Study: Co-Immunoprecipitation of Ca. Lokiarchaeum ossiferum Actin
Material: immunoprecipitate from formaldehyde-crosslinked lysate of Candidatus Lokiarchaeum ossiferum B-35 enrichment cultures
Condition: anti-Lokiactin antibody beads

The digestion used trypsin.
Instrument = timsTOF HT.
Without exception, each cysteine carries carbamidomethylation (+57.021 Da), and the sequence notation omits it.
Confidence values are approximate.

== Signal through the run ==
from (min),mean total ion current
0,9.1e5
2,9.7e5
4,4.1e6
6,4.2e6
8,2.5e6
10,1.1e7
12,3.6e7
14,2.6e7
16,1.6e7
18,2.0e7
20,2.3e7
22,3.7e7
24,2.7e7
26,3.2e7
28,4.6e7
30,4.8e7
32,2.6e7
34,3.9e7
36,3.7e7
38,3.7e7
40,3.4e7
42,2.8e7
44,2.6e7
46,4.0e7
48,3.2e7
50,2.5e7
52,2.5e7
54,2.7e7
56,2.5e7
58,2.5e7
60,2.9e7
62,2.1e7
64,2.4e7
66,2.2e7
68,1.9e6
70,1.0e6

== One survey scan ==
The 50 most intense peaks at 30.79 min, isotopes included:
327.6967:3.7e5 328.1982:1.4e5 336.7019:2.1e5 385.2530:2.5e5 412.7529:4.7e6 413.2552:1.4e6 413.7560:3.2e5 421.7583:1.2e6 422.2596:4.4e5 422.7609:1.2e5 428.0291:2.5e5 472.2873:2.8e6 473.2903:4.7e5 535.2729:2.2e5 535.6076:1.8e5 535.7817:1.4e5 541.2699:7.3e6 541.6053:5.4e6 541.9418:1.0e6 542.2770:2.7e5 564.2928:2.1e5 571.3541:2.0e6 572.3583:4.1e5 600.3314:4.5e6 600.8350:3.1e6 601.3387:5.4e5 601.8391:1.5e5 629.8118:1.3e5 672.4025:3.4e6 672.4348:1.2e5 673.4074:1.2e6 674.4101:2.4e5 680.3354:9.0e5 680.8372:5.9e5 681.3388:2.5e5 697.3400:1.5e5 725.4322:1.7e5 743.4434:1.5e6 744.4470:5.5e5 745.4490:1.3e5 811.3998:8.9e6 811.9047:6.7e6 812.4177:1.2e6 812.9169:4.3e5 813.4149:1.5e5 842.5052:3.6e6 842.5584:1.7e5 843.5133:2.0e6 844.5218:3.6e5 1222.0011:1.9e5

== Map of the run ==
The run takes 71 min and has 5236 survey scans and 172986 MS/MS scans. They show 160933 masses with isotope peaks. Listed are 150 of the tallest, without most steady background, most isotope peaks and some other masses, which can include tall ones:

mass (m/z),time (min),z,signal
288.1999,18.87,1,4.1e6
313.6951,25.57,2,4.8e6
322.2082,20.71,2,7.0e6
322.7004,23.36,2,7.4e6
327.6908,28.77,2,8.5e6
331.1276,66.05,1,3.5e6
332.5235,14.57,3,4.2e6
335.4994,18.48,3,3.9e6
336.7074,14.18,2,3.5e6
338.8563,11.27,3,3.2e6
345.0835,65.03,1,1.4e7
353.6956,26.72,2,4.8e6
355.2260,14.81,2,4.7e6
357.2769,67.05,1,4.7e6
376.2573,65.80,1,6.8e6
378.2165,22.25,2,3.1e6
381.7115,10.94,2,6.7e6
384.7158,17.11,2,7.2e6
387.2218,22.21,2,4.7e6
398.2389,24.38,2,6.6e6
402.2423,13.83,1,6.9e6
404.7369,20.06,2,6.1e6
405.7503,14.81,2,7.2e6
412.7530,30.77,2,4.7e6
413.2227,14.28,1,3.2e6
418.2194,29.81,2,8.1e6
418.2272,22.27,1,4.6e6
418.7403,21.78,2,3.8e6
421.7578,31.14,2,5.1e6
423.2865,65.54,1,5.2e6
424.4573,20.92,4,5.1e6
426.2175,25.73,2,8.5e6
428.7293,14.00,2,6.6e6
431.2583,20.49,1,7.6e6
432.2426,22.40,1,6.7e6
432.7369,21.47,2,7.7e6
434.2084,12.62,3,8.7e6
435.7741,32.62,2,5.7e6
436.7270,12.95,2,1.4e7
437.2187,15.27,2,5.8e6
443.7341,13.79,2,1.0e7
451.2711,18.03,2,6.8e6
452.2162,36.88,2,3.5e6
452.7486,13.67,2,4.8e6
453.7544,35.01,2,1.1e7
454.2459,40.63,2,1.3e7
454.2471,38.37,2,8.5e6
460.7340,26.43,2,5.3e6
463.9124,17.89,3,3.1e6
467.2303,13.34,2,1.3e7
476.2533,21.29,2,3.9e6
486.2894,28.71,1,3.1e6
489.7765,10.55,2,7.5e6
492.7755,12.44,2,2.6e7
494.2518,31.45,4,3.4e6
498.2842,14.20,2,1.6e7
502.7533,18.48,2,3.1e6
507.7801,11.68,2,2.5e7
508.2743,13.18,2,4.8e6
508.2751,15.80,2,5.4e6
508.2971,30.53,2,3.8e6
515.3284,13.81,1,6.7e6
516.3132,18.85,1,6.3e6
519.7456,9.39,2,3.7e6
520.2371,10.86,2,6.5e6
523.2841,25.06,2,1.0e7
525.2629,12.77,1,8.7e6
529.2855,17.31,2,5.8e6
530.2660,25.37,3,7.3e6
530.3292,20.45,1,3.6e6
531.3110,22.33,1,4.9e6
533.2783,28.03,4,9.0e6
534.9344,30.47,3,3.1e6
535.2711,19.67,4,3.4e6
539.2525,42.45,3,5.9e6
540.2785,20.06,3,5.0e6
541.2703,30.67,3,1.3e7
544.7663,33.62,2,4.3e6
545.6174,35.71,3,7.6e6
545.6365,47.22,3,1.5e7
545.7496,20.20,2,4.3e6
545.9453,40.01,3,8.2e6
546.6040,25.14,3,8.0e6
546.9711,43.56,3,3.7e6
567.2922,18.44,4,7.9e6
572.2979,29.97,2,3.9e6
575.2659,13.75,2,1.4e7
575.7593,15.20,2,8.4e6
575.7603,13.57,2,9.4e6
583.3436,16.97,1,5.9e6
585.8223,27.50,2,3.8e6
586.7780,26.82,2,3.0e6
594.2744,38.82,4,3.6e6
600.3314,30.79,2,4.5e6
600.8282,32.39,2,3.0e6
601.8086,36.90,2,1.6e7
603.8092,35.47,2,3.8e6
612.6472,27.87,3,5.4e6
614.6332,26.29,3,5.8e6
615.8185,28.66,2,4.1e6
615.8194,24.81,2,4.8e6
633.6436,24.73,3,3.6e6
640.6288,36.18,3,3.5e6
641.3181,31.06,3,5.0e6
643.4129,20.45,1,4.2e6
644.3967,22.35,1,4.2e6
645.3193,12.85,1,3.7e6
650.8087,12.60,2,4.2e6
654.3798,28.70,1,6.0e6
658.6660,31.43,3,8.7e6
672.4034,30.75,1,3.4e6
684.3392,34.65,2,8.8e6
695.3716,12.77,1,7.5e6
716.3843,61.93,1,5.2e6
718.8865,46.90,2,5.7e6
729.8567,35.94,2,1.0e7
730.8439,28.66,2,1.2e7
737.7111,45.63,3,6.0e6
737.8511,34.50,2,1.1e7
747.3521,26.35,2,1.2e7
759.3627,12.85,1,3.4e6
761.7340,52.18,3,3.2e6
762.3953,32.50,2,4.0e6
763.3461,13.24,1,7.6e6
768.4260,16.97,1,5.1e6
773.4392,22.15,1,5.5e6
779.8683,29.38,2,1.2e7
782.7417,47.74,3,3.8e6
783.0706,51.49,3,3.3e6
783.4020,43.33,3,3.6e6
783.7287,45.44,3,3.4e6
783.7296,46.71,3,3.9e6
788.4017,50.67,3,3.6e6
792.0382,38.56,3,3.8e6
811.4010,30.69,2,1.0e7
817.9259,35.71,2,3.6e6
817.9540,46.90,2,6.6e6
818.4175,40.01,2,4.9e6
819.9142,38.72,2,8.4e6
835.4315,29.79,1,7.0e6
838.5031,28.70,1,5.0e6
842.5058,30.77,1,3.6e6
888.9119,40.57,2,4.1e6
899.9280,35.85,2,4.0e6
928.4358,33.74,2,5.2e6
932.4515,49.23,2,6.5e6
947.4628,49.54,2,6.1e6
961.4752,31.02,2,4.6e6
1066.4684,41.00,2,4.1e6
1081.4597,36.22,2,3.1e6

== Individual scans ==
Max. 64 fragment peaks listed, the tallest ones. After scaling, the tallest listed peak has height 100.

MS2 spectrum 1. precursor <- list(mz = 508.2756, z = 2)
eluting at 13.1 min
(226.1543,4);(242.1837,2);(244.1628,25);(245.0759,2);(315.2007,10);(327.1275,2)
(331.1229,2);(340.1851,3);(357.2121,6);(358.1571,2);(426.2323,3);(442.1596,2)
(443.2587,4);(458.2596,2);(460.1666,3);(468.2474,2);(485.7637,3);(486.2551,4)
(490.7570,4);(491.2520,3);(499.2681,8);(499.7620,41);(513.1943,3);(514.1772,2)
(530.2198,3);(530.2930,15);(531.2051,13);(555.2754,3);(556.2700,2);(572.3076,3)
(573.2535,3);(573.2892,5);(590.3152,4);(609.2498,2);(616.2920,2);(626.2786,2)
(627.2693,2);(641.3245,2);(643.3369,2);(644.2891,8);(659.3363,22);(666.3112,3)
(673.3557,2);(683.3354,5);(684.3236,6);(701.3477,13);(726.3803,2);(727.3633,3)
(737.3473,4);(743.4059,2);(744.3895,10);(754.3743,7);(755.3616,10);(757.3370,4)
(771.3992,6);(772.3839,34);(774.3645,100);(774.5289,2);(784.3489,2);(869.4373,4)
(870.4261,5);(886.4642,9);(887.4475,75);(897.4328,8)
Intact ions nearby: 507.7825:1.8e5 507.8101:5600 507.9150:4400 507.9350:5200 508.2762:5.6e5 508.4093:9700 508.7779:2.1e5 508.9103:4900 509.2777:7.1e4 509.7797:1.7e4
Best candidate: KLN[+0.9840]ESQAPK
Conf.: 0.99
Alternative assignments: none
Annotated peaks: 226.1543 [y2-H2O]; 242.1837 [b2]; 244.1628 [y2]; 245.0759 [internal-N[+0.9840]E]; 315.2007 [y3]; 340.1851 [b3-NH3]; 357.2121 [b3]; 426.2323 [y4-NH3]; 443.2587 [y4]; 458.2596 [a4]; 460.1666 [internal-N[+0.9840]ESQ]; 468.2474 [b4-H2O]; 486.2551 [b4]; 499.2681 [parent-H2O++]; 499.7620 [parent-NH3++]; 530.2930 [y5]; 555.2754 [b5-H2O]; 573.2892 [b5]; 641.3245 [y6-H2O]; 659.3363 [y6]; 673.3557 [a6]; 683.3354 [b6-H2O]; 684.3236 [b6-NH3]; 701.3477 [b6]; 744.3895 [a7]; 754.3743 [b7-H2O]; 755.3616 [b7-NH3]; 757.3370 [y7-NH3]; 772.3839 [b7]; 774.3645 [y7]; 869.4373 [b8]; 870.4261 [y8-NH3]; 887.4475 [y8]

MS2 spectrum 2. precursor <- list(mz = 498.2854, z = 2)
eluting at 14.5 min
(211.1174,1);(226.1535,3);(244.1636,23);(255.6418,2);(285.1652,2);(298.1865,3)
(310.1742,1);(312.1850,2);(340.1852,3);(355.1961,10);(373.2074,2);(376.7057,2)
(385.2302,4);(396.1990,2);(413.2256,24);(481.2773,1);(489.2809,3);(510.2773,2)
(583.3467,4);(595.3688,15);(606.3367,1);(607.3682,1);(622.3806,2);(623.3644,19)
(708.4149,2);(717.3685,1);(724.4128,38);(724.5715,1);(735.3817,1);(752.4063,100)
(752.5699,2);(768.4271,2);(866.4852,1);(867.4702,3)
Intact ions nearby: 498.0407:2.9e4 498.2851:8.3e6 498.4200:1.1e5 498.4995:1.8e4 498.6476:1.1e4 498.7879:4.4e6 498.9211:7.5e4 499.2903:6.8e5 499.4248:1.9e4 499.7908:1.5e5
Best candidate: ARGQPLEPK
Conf.: 0.99
Alternative assignments: none
Annotated peaks: 211.1174 [b2-NH3]; 226.1535 [y2-H2O]; 244.1636 [y2]; 255.6418 [b5++]; 285.1652 [b3]; 312.1850 [b6++]; 340.1852 [internal-PLE]; 355.1961 [y3-H2O]; 373.2074 [y3]; 376.7057 [b7++]; 385.2302 [a4]; 396.1990 [b4-NH3]; 413.2256 [b4]; 489.2809 [parent-H2O++]; 510.2773 [b5]; 583.3467 [y5]; 595.3688 [a6]; 606.3367 [b6-NH3]; 623.3644 [b6]; 724.4128 [a7]; 735.3817 [b7-NH3]; 752.4063 [b7]; 768.4271 [y7]

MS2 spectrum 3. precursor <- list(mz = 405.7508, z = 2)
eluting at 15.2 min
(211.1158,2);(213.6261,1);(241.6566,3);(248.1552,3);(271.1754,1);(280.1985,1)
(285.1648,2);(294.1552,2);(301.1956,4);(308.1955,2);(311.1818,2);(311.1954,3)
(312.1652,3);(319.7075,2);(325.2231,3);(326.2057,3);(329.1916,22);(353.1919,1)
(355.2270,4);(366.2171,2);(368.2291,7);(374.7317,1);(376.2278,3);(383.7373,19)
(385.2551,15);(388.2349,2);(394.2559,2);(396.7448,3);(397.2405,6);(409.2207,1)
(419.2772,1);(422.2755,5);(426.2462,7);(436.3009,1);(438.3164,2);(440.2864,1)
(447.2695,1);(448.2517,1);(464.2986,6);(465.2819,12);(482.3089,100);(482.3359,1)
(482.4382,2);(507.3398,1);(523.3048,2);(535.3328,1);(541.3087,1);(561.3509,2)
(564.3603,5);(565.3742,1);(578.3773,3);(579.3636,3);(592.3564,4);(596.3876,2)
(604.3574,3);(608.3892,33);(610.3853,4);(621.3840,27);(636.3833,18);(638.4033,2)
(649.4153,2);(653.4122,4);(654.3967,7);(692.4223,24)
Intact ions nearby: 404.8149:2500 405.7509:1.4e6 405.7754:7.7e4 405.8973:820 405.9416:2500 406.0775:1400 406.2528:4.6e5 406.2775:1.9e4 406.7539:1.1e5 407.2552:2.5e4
Best candidate: TARPPLR
Conf.: 0.99
Alternative assignments: none
Annotated peaks: 213.6261 [b4++]; 241.6566 [y4++]; 271.1754 [y2-NH3]; 301.1956 [a3]; 308.1955 [internal-PPL]; 311.1818 [b3-H2O]; 311.1954 [y5-NH3++]; 312.1652 [b3-NH3]; 319.7075 [y5++]; 329.1916 [b3]; 355.2270 [y6++]; 368.2291 [y3-NH3]; 385.2551 [y3]; 396.7448 [parent-H2O++]; 397.2405 [parent-NH3++]; 409.2207 [b4-NH3]; 426.2462 [b4]; 464.2986 [y4-H2O]; 465.2819 [y4-NH3]; 482.3089 [y4]; 523.3048 [b5]; 608.3892 [a6]; 621.3840 [y5-NH3]; 636.3833 [b6]; 638.4033 [y5]; 692.4223 [y6-NH3]

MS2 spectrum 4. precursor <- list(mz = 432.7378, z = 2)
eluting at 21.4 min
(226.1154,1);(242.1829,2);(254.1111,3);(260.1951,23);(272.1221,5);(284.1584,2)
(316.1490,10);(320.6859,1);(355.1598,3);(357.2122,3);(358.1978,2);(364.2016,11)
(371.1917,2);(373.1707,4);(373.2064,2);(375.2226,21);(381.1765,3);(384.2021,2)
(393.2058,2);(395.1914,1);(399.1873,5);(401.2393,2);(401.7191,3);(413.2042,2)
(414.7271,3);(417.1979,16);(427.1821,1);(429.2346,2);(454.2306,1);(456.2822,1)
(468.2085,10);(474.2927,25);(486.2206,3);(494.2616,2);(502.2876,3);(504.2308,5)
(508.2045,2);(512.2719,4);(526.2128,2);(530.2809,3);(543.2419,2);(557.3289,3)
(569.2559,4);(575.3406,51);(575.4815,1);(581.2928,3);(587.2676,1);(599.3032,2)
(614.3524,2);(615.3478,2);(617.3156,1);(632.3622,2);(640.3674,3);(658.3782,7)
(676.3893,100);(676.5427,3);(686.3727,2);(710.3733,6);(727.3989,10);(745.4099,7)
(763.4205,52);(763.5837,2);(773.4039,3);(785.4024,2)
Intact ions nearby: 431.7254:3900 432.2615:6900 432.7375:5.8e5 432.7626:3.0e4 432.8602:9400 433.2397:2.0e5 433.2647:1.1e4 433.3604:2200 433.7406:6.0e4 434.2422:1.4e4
Best candidate: TSTTVDLK
Conf.: 0.99
Alternative assignments: none
Annotated peaks: 260.1951 [y2]; 272.1221 [b3-H2O]; 316.1490 [internal-TVD]; 357.2122 [y3-H2O]; 358.1978 [y3-NH3]; 373.1707 [b4-H2O]; 373.2064 [y7-H2O++]; 375.2226 [y3]; 417.1979 [internal-TTVD]; 429.2346 [internal-TVDL]; 456.2822 [y4-H2O]; 474.2927 [y4]; 557.3289 [y5-H2O]; 575.3406 [y5]; 587.2676 [b6-H2O]; 658.3782 [y6-H2O]; 676.3893 [y6]; 745.4099 [y7-H2O]; 763.4205 [y7]

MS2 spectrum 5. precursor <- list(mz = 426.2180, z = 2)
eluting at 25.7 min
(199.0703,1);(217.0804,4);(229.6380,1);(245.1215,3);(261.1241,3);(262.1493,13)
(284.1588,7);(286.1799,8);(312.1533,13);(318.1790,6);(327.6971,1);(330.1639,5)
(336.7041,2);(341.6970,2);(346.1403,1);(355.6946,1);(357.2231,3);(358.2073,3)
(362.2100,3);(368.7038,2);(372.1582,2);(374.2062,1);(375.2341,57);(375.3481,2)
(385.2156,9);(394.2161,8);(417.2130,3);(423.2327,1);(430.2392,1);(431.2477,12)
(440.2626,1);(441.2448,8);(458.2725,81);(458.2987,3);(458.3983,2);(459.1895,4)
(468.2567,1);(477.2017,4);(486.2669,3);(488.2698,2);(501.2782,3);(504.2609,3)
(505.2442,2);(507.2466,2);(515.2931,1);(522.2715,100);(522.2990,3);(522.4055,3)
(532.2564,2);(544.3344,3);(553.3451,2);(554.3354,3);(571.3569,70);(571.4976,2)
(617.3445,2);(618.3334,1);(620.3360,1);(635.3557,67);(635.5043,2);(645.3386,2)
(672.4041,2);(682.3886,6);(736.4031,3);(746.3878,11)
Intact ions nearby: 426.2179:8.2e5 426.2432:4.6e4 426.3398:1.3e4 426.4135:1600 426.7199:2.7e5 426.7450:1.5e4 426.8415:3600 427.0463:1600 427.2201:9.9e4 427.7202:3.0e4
Best candidate: DTLM[+15.9949]ISR
Conf.: 0.99
Alternative assignments: none
Annotated peaks: 199.0703 [b2-H2O]; 217.0804 [b2]; 245.1215 [y2-NH3]; 261.1241 [internal-LM[+15.9949]]; 262.1493 [y2]; 286.1799 [y5-CH4SO++]; 312.1533 [b3-H2O]; 318.1790 [y5++]; 330.1639 [b3]; 336.7041 [y6-CH4SO++]; 357.2231 [y3-H2O]; 358.2073 [y3-NH3]; 368.7038 [y6++]; 375.2341 [y3]; 394.2161 [parent-CH4SO++]; 417.2130 [parent-H2O++]; 458.2725 [y4-CH4SO]; 459.1895 [b4-H2O]; 477.2017 [b4]; 504.2609 [y4-H2O]; 505.2442 [y4-NH3]; 522.2715 [y4]; 571.3569 [y5-CH4SO]; 617.3445 [y5-H2O]; 618.3334 [y5-NH3]; 635.3557 [y5]; 672.4041 [y6-CH4SO]; 736.4031 [y6]

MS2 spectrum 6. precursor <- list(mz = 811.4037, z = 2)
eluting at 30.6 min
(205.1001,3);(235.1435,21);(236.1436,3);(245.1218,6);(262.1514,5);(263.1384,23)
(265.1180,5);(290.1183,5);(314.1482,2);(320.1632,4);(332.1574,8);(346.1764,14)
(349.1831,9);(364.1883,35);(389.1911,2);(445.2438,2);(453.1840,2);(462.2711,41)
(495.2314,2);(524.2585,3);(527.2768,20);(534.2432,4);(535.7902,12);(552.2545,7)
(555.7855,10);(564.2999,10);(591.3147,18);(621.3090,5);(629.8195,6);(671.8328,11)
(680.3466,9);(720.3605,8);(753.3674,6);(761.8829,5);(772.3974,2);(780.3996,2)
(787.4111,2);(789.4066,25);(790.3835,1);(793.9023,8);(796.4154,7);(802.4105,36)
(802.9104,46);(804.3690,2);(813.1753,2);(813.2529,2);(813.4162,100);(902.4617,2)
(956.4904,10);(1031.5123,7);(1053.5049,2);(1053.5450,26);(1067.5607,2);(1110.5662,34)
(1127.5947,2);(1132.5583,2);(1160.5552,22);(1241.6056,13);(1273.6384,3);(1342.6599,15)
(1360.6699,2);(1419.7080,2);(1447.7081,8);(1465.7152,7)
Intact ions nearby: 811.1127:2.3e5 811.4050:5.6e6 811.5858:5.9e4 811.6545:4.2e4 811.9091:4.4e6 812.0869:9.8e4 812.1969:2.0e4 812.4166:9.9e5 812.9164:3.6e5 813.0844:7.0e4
Best candidate: VYTMGPPREELSSR
Conf.: 0.99
Alternative assignments: none
Annotated peaks: 235.1435 [a2]; 262.1514 [y2]; 263.1384 [b2]; 290.1183 [internal-TMG]; 332.1574 [y3-NH3]; 346.1764 [b3-H2O]; 349.1831 [y3]; 364.1883 [b3]; 445.2438 [y4-NH3]; 453.1840 [internal-YTMG]; 462.2711 [y4]; 495.2314 [b4]; 524.2585 [a5]; 527.2768 [y9-NH3++]; 534.2432 [b5-H2O]; 535.7902 [y9++]; 552.2545 [b5]; 555.7855 [y10-NH3++]; 564.2999 [y10++]; 591.3147 [y5]; 621.3090 [y11-NH3++]; 629.8195 [y11++]; 671.8328 [b12-H2O++]; 680.3466 [y12++]; 720.3605 [y6]; 753.3674 [y13-NH3++]; 761.8829 [y13++]; 802.4105 [parent-H2O++]; 802.9104 [parent-NH3++]; 902.4617 [b8]; 956.4904 [y8-NH3]; 1031.5123 [b9]; 1053.5450 [y9-NH3]; 1110.5662 [y10-NH3]; 1127.5947 [y10]; 1132.5583 [a10]; 1160.5552 [b10]; 1241.6056 [y11-NH3]; 1273.6384 [b11]; 1342.6599 [b12-H2O]; 1360.6699 [b12]; 1419.7080 [a13]; 1447.7081 [b13]

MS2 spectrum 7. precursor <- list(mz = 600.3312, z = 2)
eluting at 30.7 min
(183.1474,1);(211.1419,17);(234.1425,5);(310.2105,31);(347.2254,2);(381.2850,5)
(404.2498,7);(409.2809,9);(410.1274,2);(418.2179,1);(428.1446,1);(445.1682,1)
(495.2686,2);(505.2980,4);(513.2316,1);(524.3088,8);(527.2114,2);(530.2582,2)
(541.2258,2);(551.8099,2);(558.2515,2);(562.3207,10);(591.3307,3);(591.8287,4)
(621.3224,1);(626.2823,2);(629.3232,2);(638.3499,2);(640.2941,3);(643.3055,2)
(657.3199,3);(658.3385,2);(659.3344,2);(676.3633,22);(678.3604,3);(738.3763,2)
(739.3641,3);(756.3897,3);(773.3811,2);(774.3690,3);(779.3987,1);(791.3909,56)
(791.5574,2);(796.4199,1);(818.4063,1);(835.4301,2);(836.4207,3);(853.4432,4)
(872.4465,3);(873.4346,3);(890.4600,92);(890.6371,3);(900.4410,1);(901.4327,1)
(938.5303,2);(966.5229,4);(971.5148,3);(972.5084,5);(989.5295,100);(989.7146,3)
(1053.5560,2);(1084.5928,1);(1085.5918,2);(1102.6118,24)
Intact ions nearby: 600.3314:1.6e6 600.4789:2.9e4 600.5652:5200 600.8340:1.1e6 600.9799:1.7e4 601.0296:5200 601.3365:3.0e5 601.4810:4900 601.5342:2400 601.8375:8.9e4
Best candidate: PLVVDNGTGISK
Conf.: 0.99
Alternative assignments: none
Annotated peaks: 183.1474 [a2]; 211.1419 [b2]; 234.1425 [y2]; 310.2105 [b3]; 347.2254 [y3]; 381.2850 [a4]; 404.2498 [y4]; 409.2809 [b4]; 495.2686 [y10++]; 505.2980 [y5]; 524.3088 [b5]; 551.8099 [y11++]; 562.3207 [y6]; 591.3307 [parent-H2O++]; 591.8287 [parent-NH3++]; 621.3224 [b6-NH3]; 638.3499 [b6]; 659.3344 [y7-NH3]; 676.3633 [y7]; 773.3811 [y8-H2O]; 774.3690 [y8-NH3]; 779.3987 [b8-NH3]; 791.3909 [y8]; 796.4199 [b8]; 835.4301 [b9-H2O]; 836.4207 [b9-NH3]; 853.4432 [b9]; 872.4465 [y9-H2O]; 873.4346 [y9-NH3]; 890.4600 [y9]; 938.5303 [a10]; 966.5229 [b10]; 971.5148 [y10-H2O]; 972.5084 [y10-NH3]; 989.5295 [y10]; 1053.5560 [b11]; 1084.5928 [y11-H2O]; 1085.5918 [y11-NH3]; 1102.6118 [y11]

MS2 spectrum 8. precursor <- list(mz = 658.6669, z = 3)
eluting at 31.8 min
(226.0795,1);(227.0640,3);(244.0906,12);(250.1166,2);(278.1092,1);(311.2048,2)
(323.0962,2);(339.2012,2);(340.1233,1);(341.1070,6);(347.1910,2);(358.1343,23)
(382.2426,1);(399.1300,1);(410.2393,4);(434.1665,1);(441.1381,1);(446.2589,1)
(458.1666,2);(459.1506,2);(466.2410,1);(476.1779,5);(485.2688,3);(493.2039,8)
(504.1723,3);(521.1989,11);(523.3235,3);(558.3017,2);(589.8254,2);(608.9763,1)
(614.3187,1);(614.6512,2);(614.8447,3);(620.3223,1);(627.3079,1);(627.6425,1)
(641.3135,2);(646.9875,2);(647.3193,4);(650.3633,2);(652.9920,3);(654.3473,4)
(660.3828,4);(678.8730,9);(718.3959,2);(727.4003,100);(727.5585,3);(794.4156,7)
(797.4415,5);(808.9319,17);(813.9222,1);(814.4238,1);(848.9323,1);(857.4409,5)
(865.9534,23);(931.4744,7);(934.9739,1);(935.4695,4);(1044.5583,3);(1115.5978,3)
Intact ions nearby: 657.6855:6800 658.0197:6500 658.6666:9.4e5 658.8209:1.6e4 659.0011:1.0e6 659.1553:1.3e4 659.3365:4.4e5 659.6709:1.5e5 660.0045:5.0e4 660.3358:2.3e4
Best candidate: DQNYPGAIAIHHPNVAEK
Conf.: 0.99
Alternative assignments: none
Annotated peaks: 226.0795 [b2-H2O]; 227.0640 [b2-NH3]; 244.0906 [b2]; 339.2012 [internal-PGAI]; 340.1233 [b3-H2O]; 341.1070 [b3-NH3]; 347.1910 [y3]; 358.1343 [b3]; 410.2393 [internal-PGAIA]; 446.2589 [y4]; 466.2410 [y8++]; 493.2039 [a4]; 504.1723 [b4-NH3]; 521.1989 [b4]; 523.3235 [internal-PGAIAI]; 558.3017 [y10++]; 614.8447 [y11++]; 620.3223 [y17+++]; 650.3633 [y12++]; 652.9920 [parent-NH3+++]; 678.8730 [y13++]; 718.3959 [y14-H2O++]; 727.4003 [y14++]; 794.4156 [y7]; 808.9319 [y15++]; 857.4409 [y16-NH3++]; 865.9534 [y16++]; 931.4744 [y8]; 1044.5583 [y9]; 1115.5978 [y10]

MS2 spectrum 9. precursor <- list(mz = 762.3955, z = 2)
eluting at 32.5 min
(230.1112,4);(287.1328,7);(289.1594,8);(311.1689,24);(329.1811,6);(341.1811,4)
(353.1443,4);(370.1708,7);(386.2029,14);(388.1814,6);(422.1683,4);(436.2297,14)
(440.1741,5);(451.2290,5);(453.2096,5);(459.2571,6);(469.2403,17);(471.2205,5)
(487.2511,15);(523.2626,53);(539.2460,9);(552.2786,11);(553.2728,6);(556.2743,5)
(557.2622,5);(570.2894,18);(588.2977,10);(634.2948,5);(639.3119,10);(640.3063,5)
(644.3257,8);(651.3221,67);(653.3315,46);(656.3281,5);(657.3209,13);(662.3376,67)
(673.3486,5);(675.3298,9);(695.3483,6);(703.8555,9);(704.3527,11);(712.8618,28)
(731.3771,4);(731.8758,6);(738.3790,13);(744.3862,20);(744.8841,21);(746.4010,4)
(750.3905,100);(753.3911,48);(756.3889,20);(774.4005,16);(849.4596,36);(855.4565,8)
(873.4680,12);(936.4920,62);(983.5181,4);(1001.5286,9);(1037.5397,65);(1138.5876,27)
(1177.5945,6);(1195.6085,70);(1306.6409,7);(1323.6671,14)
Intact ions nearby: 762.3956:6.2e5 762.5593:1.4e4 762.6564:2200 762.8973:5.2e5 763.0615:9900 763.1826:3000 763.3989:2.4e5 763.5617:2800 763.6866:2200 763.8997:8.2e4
Best candidate: VTQGTTSVVQSFNR
Conf.: 0.99
Alternative assignments: none
Annotated peaks: 287.1328 [internal-TQG]; 289.1594 [y2]; 311.1689 [b3-H2O]; 329.1811 [b3]; 386.2029 [b4]; 388.1814 [internal-TQGT]; 436.2297 [y3]; 459.2571 [a5]; 469.2403 [b5-H2O]; 487.2511 [b5]; 523.2626 [y4]; 570.2894 [b6-H2O]; 588.2977 [b6]; 634.2948 [y5-NH3]; 651.3221 [y5]; 653.3315 [y12-H2O++]; 657.3209 [b7-H2O]; 662.3376 [y12++]; 675.3298 [b7]; 703.8555 [y13-H2O++]; 704.3527 [y13-NH3++]; 712.8618 [y13++]; 746.4010 [a8]; 750.3905 [y6]; 753.3911 [parent-H2O++]; 756.3889 [b8-H2O]; 774.4005 [b8]; 849.4596 [y7]; 855.4565 [b9-H2O]; 873.4680 [b9]; 936.4920 [y8]; 983.5181 [b10-H2O]; 1001.5286 [b10]; 1037.5397 [y9]; 1138.5876 [y10]; 1177.5945 [y11-H2O]; 1195.6085 [y11]; 1306.6409 [y12-NH3]; 1323.6671 [y12]

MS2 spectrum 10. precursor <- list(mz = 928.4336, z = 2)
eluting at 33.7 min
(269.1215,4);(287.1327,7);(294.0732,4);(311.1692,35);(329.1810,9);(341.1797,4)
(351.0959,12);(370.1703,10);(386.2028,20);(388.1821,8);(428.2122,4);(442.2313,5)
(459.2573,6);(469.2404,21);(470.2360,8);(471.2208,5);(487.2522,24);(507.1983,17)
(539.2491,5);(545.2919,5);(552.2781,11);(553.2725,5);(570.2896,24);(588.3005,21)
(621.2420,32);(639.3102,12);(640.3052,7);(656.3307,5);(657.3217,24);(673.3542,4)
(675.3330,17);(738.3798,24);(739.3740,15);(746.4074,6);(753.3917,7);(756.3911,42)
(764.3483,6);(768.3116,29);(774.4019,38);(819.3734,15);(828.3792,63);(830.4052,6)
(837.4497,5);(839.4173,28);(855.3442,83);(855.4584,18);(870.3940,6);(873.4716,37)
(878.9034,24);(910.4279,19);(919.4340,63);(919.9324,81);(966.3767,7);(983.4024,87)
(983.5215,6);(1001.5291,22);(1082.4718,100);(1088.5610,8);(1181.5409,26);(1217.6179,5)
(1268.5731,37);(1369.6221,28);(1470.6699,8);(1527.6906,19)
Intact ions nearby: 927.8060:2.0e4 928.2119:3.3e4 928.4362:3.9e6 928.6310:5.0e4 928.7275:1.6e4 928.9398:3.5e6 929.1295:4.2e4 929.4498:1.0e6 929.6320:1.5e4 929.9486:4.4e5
Compared with scan 9, this peptide measures about 332.08 Da heavier. Shared peaks include scan 9's b3, b4, b5, b6, b7, b8, b9 and b10. Shifted by that mass: that scan's y2 to 621.2420 (y5 here), y3 to 768.3116 (y6 here), y4 to 855.3442 (y7 here), y5 to 983.4024 (y8 here), y6 to 1082.4718 (y9 here).
Best candidate: VTQGTTSVVQSFNRGDC
Conf.: 0.99
Alternative assignments: none
Annotated peaks: 294.0732 [y2]; 311.1692 [b3-H2O]; 329.1810 [b3]; 351.0959 [y3]; 386.2028 [b4]; 388.1821 [internal-TQGT]; 459.2573 [a5]; 469.2404 [b5-H2O]; 487.2522 [b5]; 507.1983 [y4]; 570.2896 [b6-H2O]; 588.3005 [b6]; 621.2420 [y5]; 657.3217 [b7-H2O]; 675.3330 [b7]; 746.4074 [a8]; 753.3917 [b14++]; 756.3911 [b8-H2O]; 764.3483 [y14++]; 768.3116 [y6]; 774.4019 [b8]; 819.3734 [y15-H2O++]; 828.3792 [y15++]; 830.4052 [b16-H2O++]; 839.4173 [b16++]; 855.3442 [y7]; 855.4584 [b9-H2O]; 870.3940 [y16-NH3++]; 873.4716 [b9]; 878.9034 [y16++]; 919.4340 [parent-H2O++]; 919.9324 [parent-H2O++ M+1]; 966.3767 [y8-NH3]; 983.4024 [y8]; 983.5215 [b10-H2O]; 1001.5291 [b10]; 1082.4718 [y9]; 1088.5610 [b11]; 1181.5409 [y10]; 1217.6179 [b12-H2O]; 1268.5731 [y11]; 1369.6221 [y12]; 1470.6699 [y13]; 1527.6906 [y14]

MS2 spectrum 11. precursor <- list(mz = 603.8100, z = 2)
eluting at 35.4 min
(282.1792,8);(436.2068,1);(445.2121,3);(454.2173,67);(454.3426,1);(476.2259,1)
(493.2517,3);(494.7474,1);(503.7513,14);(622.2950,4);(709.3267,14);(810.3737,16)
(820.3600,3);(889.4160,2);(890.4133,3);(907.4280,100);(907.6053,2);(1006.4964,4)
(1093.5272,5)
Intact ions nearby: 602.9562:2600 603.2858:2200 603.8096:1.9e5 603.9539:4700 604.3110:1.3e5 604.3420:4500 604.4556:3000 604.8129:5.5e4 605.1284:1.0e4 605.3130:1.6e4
Best candidate: LSVPTSEW[+3.9949]QR
Conf.: 0.85
Alternative assignments: none
Annotated peaks: 282.1792 [b3-H2O]; 445.2121 [y7-H2O++]; 454.2173 [y7++]; 476.2259 [y3-NH3]; 493.2517 [y3]; 494.7474 [y8-H2O++]; 503.7513 [y8++]; 622.2950 [y4]; 709.3267 [y5]; 810.3737 [y6]; 889.4160 [y7-H2O]; 907.4280 [y7]; 1006.4964 [y8]; 1093.5272 [y9]

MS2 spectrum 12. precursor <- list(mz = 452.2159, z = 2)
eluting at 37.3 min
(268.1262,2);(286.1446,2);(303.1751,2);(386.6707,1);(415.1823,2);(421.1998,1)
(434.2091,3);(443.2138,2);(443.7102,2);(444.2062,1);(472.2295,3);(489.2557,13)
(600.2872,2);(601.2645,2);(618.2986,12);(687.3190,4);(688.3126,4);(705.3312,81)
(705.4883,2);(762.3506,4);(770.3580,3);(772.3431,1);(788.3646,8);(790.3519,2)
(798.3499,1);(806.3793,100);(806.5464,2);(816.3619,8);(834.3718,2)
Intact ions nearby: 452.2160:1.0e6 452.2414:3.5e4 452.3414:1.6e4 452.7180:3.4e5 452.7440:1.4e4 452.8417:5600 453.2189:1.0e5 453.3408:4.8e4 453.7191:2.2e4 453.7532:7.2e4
Best candidate: PTSEWQR
Conf.: 0.99
Alternative assignments: none
Annotated peaks: 268.1262 [b3-H2O]; 303.1751 [y2]; 415.1823 [b4]; 443.2138 [parent-H2O++]; 443.7102 [parent-NH3++]; 472.2295 [y3-NH3]; 489.2557 [y3]; 600.2872 [y4-H2O]; 601.2645 [b5]; 618.2986 [y4]; 687.3190 [y5-H2O]; 688.3126 [y5-NH3]; 705.3312 [y5]; 788.3646 [y6-H2O]; 806.3793 [y6]

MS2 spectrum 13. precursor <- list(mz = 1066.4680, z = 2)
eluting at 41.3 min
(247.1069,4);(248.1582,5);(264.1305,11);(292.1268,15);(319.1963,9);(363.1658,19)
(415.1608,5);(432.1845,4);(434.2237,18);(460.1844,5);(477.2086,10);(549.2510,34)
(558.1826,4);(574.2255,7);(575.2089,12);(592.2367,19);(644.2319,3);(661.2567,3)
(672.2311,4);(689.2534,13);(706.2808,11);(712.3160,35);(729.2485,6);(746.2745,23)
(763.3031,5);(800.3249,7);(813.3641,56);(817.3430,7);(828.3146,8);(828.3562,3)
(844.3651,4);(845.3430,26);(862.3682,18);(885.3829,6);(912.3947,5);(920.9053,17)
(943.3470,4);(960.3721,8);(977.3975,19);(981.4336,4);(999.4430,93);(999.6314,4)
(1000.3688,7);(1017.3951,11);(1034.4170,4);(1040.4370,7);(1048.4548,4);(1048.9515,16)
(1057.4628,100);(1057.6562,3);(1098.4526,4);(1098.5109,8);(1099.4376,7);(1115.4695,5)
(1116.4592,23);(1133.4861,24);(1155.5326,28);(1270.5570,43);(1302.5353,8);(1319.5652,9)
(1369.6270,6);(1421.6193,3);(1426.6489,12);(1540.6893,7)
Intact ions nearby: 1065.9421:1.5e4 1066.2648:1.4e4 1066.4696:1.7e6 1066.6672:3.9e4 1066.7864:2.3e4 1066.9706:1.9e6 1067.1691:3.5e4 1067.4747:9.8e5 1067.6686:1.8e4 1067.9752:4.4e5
Best candidate: QYANDNGVDGVWTYDDATK
Conf.: 0.99
Alternative assignments: none
Annotated peaks: 248.1582 [y2]; 292.1268 [b2]; 319.1963 [y3]; 363.1658 [b3]; 434.2237 [y4]; 460.1844 [b4-NH3]; 477.2086 [b4]; 549.2510 [y5]; 574.2255 [b5-H2O]; 575.2089 [b5-NH3]; 592.2367 [b5]; 689.2534 [b6-NH3]; 706.2808 [b6]; 712.3160 [y6]; 746.2745 [b7-NH3]; 763.3031 [b7]; 813.3641 [y7]; 828.3562 [y15++]; 844.3651 [b8-H2O]; 845.3430 [b8-NH3]; 862.3682 [b8]; 885.3829 [y16++]; 912.3947 [y17-NH3++]; 920.9053 [y17++]; 960.3721 [b9-NH3]; 977.3975 [b9]; 981.4336 [y8-H2O]; 999.4430 [y8]; 1017.3951 [b10-NH3]; 1034.4170 [b10]; 1057.4628 [parent-H2O++]; 1098.5109 [y9]; 1115.4695 [b11-H2O]; 1116.4592 [b11-NH3]; 1133.4861 [b11]; 1155.5326 [y10]; 1270.5570 [y11]; 1302.5353 [b12-NH3]; 1319.5652 [b12]; 1369.6270 [y12]; 1426.6489 [y13]; 1540.6893 [y14]

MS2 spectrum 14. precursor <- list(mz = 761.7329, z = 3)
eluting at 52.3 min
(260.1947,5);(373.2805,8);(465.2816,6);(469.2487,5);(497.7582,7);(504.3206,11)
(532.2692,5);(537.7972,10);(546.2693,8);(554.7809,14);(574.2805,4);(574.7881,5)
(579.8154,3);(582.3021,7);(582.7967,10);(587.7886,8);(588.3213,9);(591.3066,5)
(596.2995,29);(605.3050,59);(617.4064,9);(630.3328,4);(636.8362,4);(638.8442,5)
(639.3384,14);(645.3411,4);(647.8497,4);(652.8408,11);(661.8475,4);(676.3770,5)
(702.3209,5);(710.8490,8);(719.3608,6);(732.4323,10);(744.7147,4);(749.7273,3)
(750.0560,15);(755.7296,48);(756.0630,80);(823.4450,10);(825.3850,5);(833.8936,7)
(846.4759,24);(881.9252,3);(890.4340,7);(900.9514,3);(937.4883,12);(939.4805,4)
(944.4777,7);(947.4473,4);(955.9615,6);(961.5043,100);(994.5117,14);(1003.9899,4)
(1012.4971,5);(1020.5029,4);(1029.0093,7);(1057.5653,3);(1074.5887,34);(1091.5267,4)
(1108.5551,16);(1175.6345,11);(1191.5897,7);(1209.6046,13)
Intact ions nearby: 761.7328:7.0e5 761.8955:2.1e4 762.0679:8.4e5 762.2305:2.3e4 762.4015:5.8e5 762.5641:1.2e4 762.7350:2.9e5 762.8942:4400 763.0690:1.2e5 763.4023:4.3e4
Best candidate: IITHPNFNGNTLDNDIMLIK
Conf.: 0.99
Alternative assignments: none
Annotated peaks: 260.1947 [y2]; 373.2805 [y3]; 465.2816 [b4]; 469.2487 [b8++]; 497.7582 [b9++]; 504.3206 [y4]; 537.7972 [y9++]; 546.2693 [b10-NH3++]; 554.7809 [b10++]; 588.3213 [y10++]; 596.2995 [b11-H2O++]; 605.3050 [b11++]; 617.4064 [y5]; 645.3411 [y11++]; 652.8408 [b12-H2O++]; 661.8475 [b12++]; 676.3770 [b6]; 710.8490 [b13-NH3++]; 719.3608 [b13++]; 732.4323 [y6]; 755.7296 [parent-H2O+++]; 756.0630 [parent-NH3+++]; 823.4450 [b7]; 825.3850 [b15-NH3++]; 833.8936 [b15++]; 846.4759 [y7]; 881.9252 [b16-NH3++]; 890.4340 [b16++]; 900.9514 [y16-H2O++]; 937.4883 [b8]; 944.4777 [y8-NH3]; 947.4473 [b17-NH3++]; 955.9615 [b17++]; 961.5043 [y8]; 994.5117 [b9]; 1003.9899 [b18-NH3++]; 1012.4971 [b18++]; 1020.5029 [y18-NH3++]; 1029.0093 [y18++]; 1057.5653 [y9-NH3]; 1074.5887 [y9]; 1091.5267 [b10-NH3]; 1108.5551 [b10]; 1175.6345 [y10]; 1191.5897 [b11-H2O]; 1209.6046 [b11]

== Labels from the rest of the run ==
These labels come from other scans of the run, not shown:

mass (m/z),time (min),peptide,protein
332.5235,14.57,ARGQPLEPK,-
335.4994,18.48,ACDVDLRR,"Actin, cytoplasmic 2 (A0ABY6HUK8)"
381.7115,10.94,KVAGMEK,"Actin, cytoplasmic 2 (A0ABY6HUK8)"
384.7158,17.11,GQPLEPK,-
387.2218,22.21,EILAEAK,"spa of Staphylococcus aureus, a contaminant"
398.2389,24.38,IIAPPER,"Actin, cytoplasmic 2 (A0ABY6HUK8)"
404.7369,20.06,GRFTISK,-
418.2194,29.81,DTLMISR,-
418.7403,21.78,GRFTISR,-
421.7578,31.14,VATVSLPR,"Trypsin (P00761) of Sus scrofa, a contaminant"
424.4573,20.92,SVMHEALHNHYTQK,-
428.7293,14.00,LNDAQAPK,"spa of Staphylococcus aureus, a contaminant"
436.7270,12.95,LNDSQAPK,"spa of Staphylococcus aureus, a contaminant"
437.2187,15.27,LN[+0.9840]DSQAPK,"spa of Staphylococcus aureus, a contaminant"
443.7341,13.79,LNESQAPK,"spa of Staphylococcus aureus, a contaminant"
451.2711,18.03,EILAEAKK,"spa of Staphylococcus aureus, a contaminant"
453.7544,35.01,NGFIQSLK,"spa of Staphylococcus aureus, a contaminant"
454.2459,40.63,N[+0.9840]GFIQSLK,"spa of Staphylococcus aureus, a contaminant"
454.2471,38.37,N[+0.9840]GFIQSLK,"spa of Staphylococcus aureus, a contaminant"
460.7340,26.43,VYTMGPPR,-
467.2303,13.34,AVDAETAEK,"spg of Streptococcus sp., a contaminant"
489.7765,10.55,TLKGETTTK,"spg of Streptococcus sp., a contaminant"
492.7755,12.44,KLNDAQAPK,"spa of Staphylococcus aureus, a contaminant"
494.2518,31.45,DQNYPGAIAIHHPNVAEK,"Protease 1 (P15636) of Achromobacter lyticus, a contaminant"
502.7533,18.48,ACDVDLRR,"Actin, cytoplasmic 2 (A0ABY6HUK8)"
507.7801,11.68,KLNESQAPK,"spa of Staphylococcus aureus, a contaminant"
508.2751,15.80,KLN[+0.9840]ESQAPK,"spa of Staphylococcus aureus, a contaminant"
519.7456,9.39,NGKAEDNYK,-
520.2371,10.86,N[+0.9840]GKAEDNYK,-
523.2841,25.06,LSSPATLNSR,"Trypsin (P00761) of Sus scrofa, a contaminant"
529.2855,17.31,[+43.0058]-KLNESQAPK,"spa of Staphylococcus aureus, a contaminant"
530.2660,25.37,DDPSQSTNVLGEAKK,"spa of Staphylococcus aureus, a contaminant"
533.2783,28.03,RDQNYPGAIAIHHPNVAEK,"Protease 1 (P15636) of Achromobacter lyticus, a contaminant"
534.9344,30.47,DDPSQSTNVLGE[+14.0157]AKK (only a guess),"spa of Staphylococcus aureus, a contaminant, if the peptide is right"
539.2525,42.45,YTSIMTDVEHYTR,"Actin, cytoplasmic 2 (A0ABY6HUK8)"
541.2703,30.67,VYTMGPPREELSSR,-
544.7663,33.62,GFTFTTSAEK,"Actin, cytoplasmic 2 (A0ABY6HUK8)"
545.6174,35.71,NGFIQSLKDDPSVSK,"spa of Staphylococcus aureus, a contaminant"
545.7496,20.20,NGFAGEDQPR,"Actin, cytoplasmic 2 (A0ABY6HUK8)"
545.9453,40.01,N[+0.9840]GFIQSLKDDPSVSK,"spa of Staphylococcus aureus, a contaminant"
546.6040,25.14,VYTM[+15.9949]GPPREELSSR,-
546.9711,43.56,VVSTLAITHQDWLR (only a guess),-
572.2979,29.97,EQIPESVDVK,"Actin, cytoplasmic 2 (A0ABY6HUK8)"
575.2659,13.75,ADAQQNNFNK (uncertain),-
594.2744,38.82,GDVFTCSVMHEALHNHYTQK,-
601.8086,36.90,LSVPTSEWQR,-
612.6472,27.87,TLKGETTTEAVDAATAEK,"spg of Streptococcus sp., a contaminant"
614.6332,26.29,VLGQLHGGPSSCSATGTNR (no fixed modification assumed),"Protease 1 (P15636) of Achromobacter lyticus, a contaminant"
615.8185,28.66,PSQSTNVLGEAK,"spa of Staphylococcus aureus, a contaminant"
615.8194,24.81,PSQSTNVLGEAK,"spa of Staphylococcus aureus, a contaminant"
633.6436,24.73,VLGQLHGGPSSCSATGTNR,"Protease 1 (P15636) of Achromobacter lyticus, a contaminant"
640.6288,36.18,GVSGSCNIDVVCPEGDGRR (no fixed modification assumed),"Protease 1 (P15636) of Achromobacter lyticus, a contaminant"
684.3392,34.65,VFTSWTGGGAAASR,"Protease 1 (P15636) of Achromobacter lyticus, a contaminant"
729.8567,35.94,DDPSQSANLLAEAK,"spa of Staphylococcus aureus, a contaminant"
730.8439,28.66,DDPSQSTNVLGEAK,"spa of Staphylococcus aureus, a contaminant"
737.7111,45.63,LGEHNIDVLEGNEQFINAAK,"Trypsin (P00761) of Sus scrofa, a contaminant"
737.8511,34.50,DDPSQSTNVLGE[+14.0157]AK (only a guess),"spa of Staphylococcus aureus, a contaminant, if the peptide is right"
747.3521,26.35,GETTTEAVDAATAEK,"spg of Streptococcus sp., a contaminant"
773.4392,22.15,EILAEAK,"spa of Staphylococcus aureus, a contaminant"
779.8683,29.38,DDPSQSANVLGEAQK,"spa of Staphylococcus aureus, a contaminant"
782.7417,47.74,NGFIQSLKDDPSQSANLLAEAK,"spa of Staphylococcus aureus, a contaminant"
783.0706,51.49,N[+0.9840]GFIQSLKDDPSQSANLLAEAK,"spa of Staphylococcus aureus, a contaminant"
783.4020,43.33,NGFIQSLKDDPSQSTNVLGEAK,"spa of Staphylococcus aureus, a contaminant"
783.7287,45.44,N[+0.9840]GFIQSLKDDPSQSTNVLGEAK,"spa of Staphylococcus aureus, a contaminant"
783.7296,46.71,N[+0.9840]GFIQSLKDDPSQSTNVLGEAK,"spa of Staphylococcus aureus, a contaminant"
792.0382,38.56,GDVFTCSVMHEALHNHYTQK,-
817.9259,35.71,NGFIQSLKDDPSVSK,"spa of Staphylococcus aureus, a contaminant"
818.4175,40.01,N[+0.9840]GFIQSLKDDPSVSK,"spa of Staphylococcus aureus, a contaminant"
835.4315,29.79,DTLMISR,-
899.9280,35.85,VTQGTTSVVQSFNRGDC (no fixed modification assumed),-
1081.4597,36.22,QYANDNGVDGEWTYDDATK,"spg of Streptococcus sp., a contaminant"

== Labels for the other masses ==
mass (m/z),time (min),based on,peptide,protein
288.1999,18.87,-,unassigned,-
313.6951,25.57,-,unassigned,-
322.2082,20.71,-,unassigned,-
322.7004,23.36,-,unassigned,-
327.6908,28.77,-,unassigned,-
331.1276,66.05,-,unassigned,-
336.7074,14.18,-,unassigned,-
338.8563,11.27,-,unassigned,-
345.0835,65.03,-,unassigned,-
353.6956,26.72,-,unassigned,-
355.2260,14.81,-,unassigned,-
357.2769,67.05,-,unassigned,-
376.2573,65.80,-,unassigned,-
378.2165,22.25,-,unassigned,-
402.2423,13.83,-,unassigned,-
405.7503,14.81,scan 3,TARPPLR,-
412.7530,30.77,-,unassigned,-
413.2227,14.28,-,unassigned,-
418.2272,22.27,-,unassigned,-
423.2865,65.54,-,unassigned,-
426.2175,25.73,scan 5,DTLM[+15.9949]ISR,-
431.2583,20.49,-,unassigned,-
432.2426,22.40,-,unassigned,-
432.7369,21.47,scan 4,TSTTVDLK,-
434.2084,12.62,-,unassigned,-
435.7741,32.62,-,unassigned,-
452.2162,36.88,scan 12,PTSEWQR,-
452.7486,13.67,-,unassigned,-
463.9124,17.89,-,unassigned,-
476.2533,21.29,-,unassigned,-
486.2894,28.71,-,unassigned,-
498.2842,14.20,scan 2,ARGQPLEPK,-
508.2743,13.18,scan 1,KLN[+0.9840]ESQAPK,"spa of Staphylococcus aureus, a contaminant"
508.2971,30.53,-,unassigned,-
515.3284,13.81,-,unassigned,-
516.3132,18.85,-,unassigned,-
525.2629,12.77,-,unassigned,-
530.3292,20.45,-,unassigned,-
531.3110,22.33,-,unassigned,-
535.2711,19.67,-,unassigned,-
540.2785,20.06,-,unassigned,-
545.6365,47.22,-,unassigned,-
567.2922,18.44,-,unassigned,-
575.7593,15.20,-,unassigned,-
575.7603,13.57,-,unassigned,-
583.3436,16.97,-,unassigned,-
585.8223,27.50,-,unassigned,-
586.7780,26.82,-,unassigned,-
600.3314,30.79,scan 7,PLVVDNGTGISK,"Actin, cytoplasmic 2 (A0ABY6HUK8)"
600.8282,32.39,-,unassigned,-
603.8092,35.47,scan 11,LSVPTSEW[+3.9949]QR,-
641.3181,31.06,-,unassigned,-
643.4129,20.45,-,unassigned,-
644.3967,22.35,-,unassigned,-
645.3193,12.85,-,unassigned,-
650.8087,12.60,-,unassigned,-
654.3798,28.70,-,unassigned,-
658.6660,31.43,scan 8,DQNYPGAIAIHHPNVAEK,"Protease 1 (P15636) of Achromobacter lyticus, a contaminant"
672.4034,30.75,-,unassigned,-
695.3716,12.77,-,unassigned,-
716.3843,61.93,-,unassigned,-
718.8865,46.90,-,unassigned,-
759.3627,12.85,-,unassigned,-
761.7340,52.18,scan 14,IITHPNFNGNTLDNDIMLIK,"Trypsin (P00761) of Sus scrofa, a contaminant"
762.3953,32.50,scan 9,VTQGTTSVVQSFNR,-
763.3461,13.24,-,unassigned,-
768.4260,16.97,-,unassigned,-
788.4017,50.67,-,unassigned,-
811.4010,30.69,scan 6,VYTMGPPREELSSR,-
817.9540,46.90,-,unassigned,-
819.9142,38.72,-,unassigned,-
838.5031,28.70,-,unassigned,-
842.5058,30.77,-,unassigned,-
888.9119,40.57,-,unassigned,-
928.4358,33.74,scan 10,VTQGTTSVVQSFNRGDC,-
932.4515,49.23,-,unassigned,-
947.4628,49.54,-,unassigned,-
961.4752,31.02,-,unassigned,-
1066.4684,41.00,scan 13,QYANDNGVDGVWTYDDATK,"spg of Streptococcus sp., a contaminant"

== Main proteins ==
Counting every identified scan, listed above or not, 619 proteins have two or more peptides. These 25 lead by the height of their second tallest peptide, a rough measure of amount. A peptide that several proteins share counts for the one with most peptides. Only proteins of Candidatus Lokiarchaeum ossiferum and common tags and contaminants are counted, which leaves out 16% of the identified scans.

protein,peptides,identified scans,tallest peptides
"Immunoglobulin G-binding protein A (spa, P38507, Staphylococcus aureus), a common contaminant",192,2282,2.6e7 2.5e7 1.4e7
"Immunoglobulin G-binding protein G (spg, P06654, Streptococcus sp.), a common contaminant",87,1296,1.3e7 1.2e7 7.5e6
"Protease 1 (P15636, Achromobacter lyticus), a common contaminant",165,2132,9.0e6 8.8e6 8.7e6
"Trypsin (P00761, Sus scrofa), a common contaminant",60,590,1.0e7 8.4e6 5.3e6
"Actin, cytoplasmic 2 (NEF87_003313, A0ABY6HUK8)",86,768,6.7e6 6.6e6 5.9e6
"Keratin, type I cytoskeletal 9 (KRT9, P35527, Homo sapiens), a common contaminant",93,296,3.0e6 1.6e6 1.6e6
"Keratin, type II cytoskeletal 1 (KRT1, P04264, Homo sapiens), a common contaminant",94,357,2.7e6 1.4e6 1.4e6
"Keratin, type I cytoskeletal 10 (KRT10, P13645, Homo sapiens), a common contaminant",51,204,1.2e6 8.2e5 8.1e5
"Glutamate dehydrogenase (NEF87_004432, A0ABY6HZ48)",39,166,6.4e5 4.8e5 4.6e5
"Keratin, type II cytoskeletal 2 epidermal (KRT2, P35908, Homo sapiens), a common contaminant",64,171,7.1e5 4.4e5 3.3e5
"Complement C3 (C3, Q2UVX4, Bos taurus), a common contaminant",27,85,8.0e5 3.8e5 3.7e5
"Albumin (ALB, P02769, Bos taurus), a common contaminant",52,259,2.8e5 2.8e5 2.5e5
"Chromosome partition protein Smc (NEF87_004941, A0ABY6HYP9)",36,97,3.0e5 2.8e5 2.3e5
"SCP2 domain-containing protein (NEF87_001315, A0ABY6HND2)",8,42,3.1e5 2.4e5 1.9e5
"Dihydromethanophenazine:CoB--CoM heterodisulfide reductase subunit D (NEF87_004857, A0ABY6HYH4)",41,117,2.6e5 2.1e5 1.5e5
"Transcription factor CBF/NF-Y/archaeal histone domain-containing protein (NEF87_002845, A0ABY6HSR9)",2,7,4.4e5 2.1e5
"3-ketoacyl-CoA thiolase (NEF87_001314, A0ABY6HRC0)",34,117,2.1e5 2.0e5 1.8e5
"Enolase (eno, A0ABY6HQ76)",19,28,2.6e6 2.0e5 2.3e4
"Crotonobetainyl-CoA reductase (NEF87_003131, A0ABY6HW85)",40,107,1.9e5 1.9e5 1.5e5
"Glyoxylate reductase (NEF87_002044, A0ABY6HQJ2)",22,62,2.9e5 1.8e5 1.8e5
"Chromosome partition protein Smc (NEF87_002809, A0ABY6HSN6)",18,46,1.9e5 1.8e5 1.6e5
"FAD-binding PCMH-type domain-containing protein (NEF87_004856, A0ABY6I174)",28,65,3.2e5 1.7e5 1.3e5
"3-ketoacyl-CoA thiolase (NEF87_001581, A0ABY6HP46)",35,131,1.7e5 1.5e5 1.4e5
"Metallo-beta-lactamase domain-containing protein (NEF87_001675, A0ABY6HPD5)",20,52,1.8e5 1.5e5 1.3e5
"Crotonobetainyl-CoA reductase (NEF87_001191, A0ABY6HN16)",28,51,1.5e6 1.5e5 1.0e5